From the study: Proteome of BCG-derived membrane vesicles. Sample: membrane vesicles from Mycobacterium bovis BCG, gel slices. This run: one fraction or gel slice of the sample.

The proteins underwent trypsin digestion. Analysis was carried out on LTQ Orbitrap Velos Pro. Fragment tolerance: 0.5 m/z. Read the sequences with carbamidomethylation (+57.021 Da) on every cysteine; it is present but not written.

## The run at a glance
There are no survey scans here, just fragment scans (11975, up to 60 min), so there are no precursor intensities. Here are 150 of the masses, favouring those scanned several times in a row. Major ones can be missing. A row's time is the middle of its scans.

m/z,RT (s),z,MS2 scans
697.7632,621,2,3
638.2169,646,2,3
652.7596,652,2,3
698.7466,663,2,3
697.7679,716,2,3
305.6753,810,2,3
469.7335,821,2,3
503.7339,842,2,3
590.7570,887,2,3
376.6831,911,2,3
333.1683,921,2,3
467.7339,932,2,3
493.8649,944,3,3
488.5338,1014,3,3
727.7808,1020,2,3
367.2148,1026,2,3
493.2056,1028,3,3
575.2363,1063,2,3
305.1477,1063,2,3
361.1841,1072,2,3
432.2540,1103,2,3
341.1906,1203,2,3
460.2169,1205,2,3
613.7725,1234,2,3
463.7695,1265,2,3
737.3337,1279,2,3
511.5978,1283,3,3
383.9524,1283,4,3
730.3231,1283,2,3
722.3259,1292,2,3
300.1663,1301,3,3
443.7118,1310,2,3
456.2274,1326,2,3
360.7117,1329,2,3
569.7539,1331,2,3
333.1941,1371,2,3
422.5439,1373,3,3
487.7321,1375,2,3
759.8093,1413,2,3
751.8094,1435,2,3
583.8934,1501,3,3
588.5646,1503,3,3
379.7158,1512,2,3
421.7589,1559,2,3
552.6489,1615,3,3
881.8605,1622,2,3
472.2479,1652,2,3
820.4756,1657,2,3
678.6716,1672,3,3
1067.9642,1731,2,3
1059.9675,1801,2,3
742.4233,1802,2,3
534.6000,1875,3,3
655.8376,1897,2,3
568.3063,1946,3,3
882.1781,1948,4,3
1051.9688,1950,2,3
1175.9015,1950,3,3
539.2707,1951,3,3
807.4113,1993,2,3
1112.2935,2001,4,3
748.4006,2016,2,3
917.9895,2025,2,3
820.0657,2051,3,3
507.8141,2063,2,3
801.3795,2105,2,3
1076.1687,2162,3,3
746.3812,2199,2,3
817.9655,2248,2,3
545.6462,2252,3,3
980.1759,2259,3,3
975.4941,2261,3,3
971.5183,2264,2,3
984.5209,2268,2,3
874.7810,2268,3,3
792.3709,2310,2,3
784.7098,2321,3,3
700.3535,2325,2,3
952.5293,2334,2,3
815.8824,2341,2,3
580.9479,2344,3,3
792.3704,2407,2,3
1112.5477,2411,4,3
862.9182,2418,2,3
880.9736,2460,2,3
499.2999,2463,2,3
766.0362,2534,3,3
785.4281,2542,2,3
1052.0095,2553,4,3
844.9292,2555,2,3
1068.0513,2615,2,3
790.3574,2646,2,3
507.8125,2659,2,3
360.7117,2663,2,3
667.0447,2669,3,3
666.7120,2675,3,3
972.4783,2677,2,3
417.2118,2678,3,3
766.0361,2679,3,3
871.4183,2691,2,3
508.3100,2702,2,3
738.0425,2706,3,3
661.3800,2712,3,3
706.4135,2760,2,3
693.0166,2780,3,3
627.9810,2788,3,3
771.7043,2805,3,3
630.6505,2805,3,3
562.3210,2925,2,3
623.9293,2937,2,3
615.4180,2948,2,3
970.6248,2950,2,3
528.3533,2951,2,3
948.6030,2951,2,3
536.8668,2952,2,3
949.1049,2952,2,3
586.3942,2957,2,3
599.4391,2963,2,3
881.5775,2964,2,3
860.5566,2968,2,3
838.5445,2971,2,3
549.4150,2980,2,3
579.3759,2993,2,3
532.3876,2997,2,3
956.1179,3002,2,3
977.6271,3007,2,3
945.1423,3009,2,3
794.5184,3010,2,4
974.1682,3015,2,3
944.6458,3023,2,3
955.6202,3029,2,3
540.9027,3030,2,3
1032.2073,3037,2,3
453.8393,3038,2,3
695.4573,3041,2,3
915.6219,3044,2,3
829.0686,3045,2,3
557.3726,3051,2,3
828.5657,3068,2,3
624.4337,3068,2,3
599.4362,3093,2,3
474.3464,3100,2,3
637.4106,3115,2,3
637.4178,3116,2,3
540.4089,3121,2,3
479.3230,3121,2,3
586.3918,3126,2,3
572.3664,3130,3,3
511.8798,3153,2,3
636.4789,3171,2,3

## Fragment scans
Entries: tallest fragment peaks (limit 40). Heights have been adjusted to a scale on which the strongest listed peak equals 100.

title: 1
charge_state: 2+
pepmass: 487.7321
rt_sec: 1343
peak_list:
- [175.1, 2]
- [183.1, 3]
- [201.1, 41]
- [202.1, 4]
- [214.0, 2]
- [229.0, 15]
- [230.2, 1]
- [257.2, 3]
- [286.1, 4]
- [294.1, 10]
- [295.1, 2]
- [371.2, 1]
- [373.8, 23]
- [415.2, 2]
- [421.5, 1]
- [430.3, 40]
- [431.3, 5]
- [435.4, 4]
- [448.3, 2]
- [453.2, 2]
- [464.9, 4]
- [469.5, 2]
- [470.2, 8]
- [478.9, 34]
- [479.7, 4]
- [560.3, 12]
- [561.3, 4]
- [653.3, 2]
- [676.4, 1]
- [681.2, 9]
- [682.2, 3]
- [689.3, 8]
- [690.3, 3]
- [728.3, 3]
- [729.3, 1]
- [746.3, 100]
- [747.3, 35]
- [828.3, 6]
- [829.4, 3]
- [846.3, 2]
Hits:
1) DLGEEHFK (0.99)
Assignments: y2 294.1, y4 560.3, y5 689.3, y6 746.3, y6^2+ 373.8, y7^2+ 430.3, b2 229.0, b3 286.1, b4 415.2, b6 681.2, b7 828.3, y6-H2O 728.3, a2 201.1, parent-H2O^2+ 478.9, y4 isotope 561.3, b6 isotope 682.2, y5 isotope 690.3, y6 isotope 747.3, b7 isotope 829.4

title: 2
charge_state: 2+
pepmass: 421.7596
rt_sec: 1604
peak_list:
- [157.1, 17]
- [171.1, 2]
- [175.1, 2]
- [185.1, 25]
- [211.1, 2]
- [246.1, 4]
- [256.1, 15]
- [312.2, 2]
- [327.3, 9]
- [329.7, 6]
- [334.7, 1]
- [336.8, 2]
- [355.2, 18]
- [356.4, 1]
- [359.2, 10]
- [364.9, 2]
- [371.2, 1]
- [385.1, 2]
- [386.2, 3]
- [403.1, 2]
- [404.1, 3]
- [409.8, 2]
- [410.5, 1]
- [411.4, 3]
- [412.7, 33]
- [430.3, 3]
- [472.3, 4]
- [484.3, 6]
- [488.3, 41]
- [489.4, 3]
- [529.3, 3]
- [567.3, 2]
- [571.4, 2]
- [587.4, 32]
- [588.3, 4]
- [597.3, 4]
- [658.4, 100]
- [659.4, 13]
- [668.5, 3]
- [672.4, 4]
Hits:
1) ALAVEIAR (0.99)
Assignments: y1 175.1, y2 246.1, y3 359.2, y4 488.3, y5 587.4, y6 658.4, y6^2+ 329.7, y7^2+ 386.2, b2 185.1, b3 256.1, b4 355.2, b5 484.3, b6 597.3, b7 668.5, a4 327.3, a2 or y1-H2O 157.1, parent-H2O^2+ 412.7, y4 isotope 489.4, y5 isotope 588.3, y6 isotope 659.4

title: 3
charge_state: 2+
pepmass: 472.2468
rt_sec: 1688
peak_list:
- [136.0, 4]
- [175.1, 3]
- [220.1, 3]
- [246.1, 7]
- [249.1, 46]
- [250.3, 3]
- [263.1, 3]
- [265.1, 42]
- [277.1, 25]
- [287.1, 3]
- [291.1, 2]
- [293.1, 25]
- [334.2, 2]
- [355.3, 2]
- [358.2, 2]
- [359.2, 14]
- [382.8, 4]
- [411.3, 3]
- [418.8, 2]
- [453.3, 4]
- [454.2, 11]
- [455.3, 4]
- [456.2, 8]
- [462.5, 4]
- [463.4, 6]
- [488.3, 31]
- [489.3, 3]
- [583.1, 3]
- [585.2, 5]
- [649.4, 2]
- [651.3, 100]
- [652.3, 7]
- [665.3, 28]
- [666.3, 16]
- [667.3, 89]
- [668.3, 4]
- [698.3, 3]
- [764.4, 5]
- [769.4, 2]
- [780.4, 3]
Hits:
1) DPAATELAR (0.75)
Assignments: y1 175.1, y2 246.1, y3 359.2, y4 488.3, b4 355.3, b5 456.2, b6 585.2, b7 698.3, b8 769.4, parent-H2O^2+ 463.4, y4 isotope 489.3

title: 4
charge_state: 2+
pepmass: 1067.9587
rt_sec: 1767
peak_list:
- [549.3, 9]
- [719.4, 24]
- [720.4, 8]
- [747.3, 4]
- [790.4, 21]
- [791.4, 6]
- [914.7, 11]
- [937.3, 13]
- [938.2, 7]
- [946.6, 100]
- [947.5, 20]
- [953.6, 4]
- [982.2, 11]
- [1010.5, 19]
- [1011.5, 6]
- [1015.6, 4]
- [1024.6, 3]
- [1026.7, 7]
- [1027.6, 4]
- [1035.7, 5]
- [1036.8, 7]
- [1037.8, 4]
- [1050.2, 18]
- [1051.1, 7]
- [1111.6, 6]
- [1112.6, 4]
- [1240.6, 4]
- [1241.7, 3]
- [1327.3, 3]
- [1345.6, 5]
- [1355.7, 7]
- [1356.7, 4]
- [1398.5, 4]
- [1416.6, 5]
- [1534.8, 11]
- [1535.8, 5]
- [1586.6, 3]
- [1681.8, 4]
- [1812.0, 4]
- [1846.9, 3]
Hits:
1) DGAPLM[+31.9898]YDETGYAGLSDTAR (0.85)
Assignments: y5 549.3, y7 719.4, y8 790.4, y9 953.6, y11 1111.6, y12 1240.6, y13 1355.7, y15 1681.8, y17^2+ 946.6, y18^2+ 982.2, b9 1024.6, b12 1345.6, b13 1416.6, y17-H2O^2+ 937.3, b13-H2O 1398.5, y10 or y19^2+ 1010.5, y7 isotope 720.4, y8 isotope 791.4, y11 isotope 1112.6, y12 isotope 1241.7, y13 isotope 1356.7

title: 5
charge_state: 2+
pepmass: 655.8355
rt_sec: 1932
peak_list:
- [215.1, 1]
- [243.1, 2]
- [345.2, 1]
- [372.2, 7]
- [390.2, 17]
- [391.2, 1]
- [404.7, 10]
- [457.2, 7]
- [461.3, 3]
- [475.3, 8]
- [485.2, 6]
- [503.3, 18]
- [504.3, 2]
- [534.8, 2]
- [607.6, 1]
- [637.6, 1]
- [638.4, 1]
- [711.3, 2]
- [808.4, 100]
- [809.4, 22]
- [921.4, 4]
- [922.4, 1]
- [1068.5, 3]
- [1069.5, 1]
Hits:
1) EIFIPGGQM[+15.9949]FR (0.90)
Assignments: y6 711.3, y7 808.4, y7^2+ 404.7, y8 921.4, y8^2+ 461.3, y9 1068.5, y9^2+ 534.8, b2 243.1, b3 390.2, b4 503.3, b3-H2O 372.2, b4-H2O 485.2, a4 475.3, b3 isotope 391.2, b4 isotope 504.3, y7 isotope 809.4, y8 isotope 922.4, y9 isotope 1069.5

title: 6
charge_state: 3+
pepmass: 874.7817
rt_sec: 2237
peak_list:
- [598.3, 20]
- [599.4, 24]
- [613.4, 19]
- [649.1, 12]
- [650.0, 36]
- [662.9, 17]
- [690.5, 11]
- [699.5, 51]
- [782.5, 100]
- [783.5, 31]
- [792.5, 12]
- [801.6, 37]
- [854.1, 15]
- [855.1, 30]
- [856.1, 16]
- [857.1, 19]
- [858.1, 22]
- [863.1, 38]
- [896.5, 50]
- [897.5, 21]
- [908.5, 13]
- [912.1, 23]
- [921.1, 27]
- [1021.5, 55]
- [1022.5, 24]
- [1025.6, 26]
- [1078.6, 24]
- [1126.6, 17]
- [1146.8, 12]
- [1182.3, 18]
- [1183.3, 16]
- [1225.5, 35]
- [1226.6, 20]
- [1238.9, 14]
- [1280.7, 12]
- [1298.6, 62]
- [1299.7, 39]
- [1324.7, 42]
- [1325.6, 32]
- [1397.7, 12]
Hits:
1) FFDNRDLLGFVDGTENPSGPIAIK (0.99)
Assignments: y6 598.3, y8 782.5, y9 896.5, y10 1025.6, y11 1126.6, y13 1298.6, y13^2+ 650.0, y14 1397.7, y14^2+ 699.5, y16^2+ 801.6, y17^2+ 858.1, b7 908.5, b8 1021.5, b9 1078.6, b10 1225.5, b10^2+ 613.4, b11 1324.7, b11^2+ 662.9, b16^2+ 921.1, b21^2+ 1146.8, b22^2+ 1182.3, b23^2+ 1238.9, y14-H2O^2+ 690.5, y16-H2O^2+ 792.5, b15-H2O^2+ 855.1, b16-H2O^2+ 912.1, y8 isotope 783.5, y9 isotope 897.5, b8 isotope 1022.5, b10 isotope 1226.6, y13 isotope 1299.7, b11 isotope 1325.6

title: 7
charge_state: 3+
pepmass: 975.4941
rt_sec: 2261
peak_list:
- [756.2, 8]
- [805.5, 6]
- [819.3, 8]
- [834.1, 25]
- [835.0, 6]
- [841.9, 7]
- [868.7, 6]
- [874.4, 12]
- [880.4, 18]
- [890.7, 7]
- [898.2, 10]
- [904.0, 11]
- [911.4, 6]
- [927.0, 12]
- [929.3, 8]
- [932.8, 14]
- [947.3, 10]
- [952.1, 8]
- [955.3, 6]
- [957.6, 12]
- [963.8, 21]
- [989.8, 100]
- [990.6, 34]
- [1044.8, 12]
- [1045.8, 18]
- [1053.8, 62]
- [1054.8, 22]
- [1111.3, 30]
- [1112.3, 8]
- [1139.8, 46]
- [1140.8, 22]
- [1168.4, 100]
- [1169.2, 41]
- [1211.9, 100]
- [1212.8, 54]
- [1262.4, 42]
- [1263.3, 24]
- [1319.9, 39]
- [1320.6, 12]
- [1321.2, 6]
Hits:
1) AGSADTSGGDQPTLGVASLEVAVLDANRPR (0.90)
Assignments: y14^2+ 756.2, y15^2+ 805.5, y16^2+ 834.1, y17^2+ 890.7, y19^2+ 989.8, y20^2+ 1053.8, y21^2+ 1111.3, y22^2+ 1139.8, y23^2+ 1168.4, y24^2+ 1211.9, y25^2+ 1262.4, y25^3+ 841.9, y26^2+ 1319.9, y26^3+ 880.4, y27^3+ 904.0, y29^3+ 952.1, b10 819.3, b11 947.3, b21^2+ 957.6, b11-H2O 929.3

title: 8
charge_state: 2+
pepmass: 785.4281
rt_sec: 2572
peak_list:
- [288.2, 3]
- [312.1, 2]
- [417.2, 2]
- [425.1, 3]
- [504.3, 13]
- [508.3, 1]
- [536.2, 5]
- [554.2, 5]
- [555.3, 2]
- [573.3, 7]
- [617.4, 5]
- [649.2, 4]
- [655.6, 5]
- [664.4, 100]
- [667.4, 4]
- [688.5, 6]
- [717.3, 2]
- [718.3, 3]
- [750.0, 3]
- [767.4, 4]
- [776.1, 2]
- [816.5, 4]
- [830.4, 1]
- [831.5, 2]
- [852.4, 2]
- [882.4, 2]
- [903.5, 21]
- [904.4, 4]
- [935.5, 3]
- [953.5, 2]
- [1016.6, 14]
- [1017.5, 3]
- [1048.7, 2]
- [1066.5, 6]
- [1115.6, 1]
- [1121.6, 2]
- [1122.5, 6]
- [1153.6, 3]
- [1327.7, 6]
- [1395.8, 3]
Hits:
1) EIPDVISQALSELR (0.99)
Assignments: y2 288.2, y3 417.2, y4 504.3, y5 617.4, y6 688.5, y7 816.5, y8 903.5, y9 1016.6, y12 1327.7, y12^2+ 664.4, b5 554.2, b6 667.4, b8 882.4, b9 953.5, b10 1066.5, b11 1153.6, b13 1395.8, b5-H2O 536.2, b6-H2O 649.2, b9-H2O 935.5, a3 312.1, b5 isotope 555.3, y8 isotope 904.4, y9 isotope 1017.5

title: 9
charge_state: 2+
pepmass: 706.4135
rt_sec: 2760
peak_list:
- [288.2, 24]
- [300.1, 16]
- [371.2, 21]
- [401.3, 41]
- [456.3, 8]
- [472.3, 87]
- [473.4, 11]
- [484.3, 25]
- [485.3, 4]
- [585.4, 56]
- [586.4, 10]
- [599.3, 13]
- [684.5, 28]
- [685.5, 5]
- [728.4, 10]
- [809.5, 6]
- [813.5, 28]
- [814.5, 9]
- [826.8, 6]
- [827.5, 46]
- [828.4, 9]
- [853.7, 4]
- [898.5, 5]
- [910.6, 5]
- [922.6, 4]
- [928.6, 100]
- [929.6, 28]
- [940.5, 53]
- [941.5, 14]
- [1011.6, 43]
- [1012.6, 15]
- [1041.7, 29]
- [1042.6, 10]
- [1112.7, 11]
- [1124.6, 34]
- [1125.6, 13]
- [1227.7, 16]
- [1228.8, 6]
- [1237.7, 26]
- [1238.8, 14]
Hits:
1) ALDALDEVIALIR (0.99)
Assignments: y2 288.2, y3 401.3, y4 472.3, y5 585.4, y6 684.5, y7 813.5, y8 928.6, y9 1041.7, y10 1112.7, y11 1227.7, b3 300.1, b4 371.2, b5 484.3, b6 599.3, b7 728.4, b8 827.5, b9 940.5, b10 1011.6, b11 1124.6, b12 1237.7, y8-H2O 910.6, b8-H2O 809.5, b9-H2O 922.6, a5 456.3, y4 isotope 473.4, b5 isotope 485.3, y5 isotope 586.4, y6 isotope 685.5, y7 isotope 814.5, b8 isotope 828.4, y8 isotope 929.6, b9 isotope 941.5, b10 isotope 1012.6, y9 isotope 1042.6, b11 isotope 1125.6, y11 isotope 1228.8, b12 isotope 1238.8

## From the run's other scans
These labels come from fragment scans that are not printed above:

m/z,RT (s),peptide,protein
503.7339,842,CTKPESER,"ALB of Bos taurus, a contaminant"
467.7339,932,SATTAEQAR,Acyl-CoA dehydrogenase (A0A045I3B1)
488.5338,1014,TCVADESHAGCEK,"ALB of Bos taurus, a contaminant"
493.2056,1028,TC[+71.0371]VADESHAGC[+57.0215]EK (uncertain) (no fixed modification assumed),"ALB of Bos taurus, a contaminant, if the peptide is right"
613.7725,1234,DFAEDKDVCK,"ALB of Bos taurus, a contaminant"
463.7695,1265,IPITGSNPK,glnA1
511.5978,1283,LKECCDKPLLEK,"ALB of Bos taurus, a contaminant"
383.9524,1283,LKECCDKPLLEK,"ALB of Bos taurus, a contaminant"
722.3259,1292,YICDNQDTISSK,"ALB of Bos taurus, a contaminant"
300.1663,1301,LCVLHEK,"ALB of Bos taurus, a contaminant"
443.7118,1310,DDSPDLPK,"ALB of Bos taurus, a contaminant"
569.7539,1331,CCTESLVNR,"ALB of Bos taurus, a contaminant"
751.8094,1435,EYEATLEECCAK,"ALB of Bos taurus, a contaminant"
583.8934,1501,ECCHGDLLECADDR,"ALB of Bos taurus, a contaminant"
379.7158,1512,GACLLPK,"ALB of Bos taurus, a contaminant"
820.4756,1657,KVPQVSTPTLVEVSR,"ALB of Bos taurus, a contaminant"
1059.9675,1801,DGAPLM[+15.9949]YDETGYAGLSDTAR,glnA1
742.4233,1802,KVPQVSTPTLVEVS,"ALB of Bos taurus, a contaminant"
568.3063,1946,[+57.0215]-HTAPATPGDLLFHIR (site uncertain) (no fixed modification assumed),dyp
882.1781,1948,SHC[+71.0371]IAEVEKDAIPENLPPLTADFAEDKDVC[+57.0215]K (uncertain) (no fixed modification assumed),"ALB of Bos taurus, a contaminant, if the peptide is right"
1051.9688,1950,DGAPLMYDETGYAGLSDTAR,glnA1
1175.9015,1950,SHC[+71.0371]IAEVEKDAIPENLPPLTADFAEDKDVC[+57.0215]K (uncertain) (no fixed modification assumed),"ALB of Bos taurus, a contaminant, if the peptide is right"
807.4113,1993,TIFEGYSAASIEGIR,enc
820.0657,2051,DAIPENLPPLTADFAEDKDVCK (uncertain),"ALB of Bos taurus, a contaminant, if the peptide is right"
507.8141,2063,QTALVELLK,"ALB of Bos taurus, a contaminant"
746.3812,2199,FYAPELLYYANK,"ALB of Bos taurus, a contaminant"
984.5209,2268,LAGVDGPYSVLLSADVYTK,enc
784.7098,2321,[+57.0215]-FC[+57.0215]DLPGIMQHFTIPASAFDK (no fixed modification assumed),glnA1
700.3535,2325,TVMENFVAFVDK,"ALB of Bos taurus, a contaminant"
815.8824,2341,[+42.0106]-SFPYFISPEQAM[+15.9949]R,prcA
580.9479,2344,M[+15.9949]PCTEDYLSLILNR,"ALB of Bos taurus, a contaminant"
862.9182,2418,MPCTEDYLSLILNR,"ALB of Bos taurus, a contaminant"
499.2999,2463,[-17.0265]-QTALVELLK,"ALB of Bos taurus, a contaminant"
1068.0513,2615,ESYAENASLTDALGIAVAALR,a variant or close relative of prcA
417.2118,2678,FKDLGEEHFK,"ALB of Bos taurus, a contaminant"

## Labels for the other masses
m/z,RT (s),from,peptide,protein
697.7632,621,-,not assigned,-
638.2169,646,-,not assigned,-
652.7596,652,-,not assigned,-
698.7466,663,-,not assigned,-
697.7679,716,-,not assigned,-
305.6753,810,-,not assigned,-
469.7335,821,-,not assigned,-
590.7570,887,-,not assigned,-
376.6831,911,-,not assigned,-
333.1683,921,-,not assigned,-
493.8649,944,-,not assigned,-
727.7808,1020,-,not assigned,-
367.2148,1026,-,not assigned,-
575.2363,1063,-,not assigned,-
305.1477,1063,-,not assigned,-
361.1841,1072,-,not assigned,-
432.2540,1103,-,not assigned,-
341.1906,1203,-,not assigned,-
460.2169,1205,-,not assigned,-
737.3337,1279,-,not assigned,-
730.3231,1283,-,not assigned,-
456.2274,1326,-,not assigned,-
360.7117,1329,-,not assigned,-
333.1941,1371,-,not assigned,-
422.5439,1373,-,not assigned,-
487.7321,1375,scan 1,DLGEEHFK,"ALB of Bos taurus, a contaminant"
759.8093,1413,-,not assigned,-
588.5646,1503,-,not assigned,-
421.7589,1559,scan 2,ALAVEIAR,Amino acid deaminase/aldolase (A0ABD7H4Z4)
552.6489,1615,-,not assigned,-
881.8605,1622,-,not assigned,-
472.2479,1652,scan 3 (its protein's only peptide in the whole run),DPAATELAR (uncertain),"Adenylate cyclase 2 (A0A045KFS2), if the peptide is right (rests on one peptide)"
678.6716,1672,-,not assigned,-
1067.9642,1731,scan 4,DGAPLM[+31.9898]YDETGYAGLSDTAR,glnA1
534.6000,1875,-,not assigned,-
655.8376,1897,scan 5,EIFIPGGQM[+15.9949]FR,accD2
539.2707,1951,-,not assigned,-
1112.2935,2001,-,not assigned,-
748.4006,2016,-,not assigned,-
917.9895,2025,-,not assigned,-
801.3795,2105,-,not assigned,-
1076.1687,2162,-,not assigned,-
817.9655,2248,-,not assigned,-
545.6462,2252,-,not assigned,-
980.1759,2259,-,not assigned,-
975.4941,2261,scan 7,AGSADTSGGDQPTLGVASLEVAVLDANRPR,prcA
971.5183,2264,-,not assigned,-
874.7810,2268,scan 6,FFDNRDLLGFVDGTENPSGPIAIK,dyp
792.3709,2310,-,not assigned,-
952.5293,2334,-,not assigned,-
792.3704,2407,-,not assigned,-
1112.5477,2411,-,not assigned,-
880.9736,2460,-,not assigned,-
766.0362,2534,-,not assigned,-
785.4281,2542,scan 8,EIPDVISQALSELR,enc
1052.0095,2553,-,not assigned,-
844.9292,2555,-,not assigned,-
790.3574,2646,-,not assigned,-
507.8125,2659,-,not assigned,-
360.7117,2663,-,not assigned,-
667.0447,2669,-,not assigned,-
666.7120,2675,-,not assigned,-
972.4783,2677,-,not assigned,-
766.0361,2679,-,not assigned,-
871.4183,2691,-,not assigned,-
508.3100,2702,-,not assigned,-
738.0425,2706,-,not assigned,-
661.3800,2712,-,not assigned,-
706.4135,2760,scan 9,ALDALDEVIALIR,gyrA
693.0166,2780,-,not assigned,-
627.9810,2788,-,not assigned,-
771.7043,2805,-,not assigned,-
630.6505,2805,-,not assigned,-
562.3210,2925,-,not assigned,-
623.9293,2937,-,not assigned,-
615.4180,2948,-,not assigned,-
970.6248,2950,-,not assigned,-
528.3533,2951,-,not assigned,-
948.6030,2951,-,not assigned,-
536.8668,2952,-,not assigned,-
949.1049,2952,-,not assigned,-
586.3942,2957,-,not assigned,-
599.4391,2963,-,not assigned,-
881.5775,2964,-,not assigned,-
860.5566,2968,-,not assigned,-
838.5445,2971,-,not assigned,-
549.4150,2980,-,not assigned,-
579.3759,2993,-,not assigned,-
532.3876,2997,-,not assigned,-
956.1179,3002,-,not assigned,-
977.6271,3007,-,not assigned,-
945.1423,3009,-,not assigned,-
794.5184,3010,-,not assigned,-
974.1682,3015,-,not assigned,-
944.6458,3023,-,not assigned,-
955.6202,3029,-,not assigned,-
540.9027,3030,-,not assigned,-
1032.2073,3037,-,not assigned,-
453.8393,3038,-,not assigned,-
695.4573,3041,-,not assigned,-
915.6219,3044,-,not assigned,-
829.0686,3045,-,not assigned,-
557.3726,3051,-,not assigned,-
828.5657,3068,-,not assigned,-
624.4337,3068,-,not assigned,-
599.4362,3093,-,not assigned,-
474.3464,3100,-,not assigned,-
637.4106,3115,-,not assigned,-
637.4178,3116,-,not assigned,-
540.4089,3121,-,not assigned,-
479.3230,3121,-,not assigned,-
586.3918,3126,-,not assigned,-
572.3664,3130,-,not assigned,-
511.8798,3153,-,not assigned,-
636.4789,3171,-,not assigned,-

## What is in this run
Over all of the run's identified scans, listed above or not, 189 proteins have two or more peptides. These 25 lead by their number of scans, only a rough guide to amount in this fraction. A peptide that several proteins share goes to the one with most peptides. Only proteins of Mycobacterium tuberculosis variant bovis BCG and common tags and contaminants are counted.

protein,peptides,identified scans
"Albumin (ALB, P02769, Bos taurus), a common contaminant",229,924
"Glutamine synthetase (glnA1, P9WN39)",94,364
"Dye-decolorizing peroxidase (dyp, I6Y4U9)",33,108
"DNA-directed RNA polymerase subunit beta' (rpoC, P9WGY7)",59,75
"Type 1 encapsulin shell protein (enc, I6WZG6)",31,72
"Proteasome subunit alpha (prcA, P9WHU1)",23,70
"L-glutamate gamma-semialdehyde dehydrogenase (rocA, O50443)",33,67
"Isocitrate lyase 2 (icl2, Q8VJU4)",45,60
"Probable M18 family aminopeptidase 2 (apeB, P9WHT1)",31,56
"PspA protein (pspA, P9WHP5)",20,53
"Keratin, type I cytoskeletal 10 (KRT10, P13645, Homo sapiens), a common contaminant",35,51
"DNA gyrase subunit A (gyrA, P9WG47)",29,44
"Bacterioferritin BfrA (bfr, P9WPQ9)",13,43
"Probable biotin-dependent acyl-coenzyme A carboxylase beta2 subunit (accD2, O86318)",23,41
"Keratin, type II cytoskeletal 1 (KRT1, P04264, Homo sapiens), a common contaminant",31,40
"Trypsin (P00761, Sus scrofa), a common contaminant",11,35
"Adenosylhomocysteinase (ahcY, P9WGV3)",24,33
"Probable cytosol aminopeptidase (pepA, P9WHT3)",21,30
"DNA-directed RNA polymerase subunit beta (rpoB, P9WGY9)",23,28
"Keratin, type II cytoskeletal 2 epidermal (KRT2, P35908, Homo sapiens), a common contaminant",24,27
"tRNA (adenine(58)-N(1))-methyltransferase TrmI (trmI, P9WFZ1)",15,22
"Biotin-dependent 3-methylcrotonyl-coenzyme A carboxylase alpha1 subunit (accA2, A0AAQ2Z292)",19,21
"Enolase (eno, P9WNL1)",15,19
"Putative amidase AmiC (amiC, P9WQ95)",13,19
"Biotin-dependent acyl-coenzyme A carboxylase alpha3 subunit (accA3, P96890)",15,18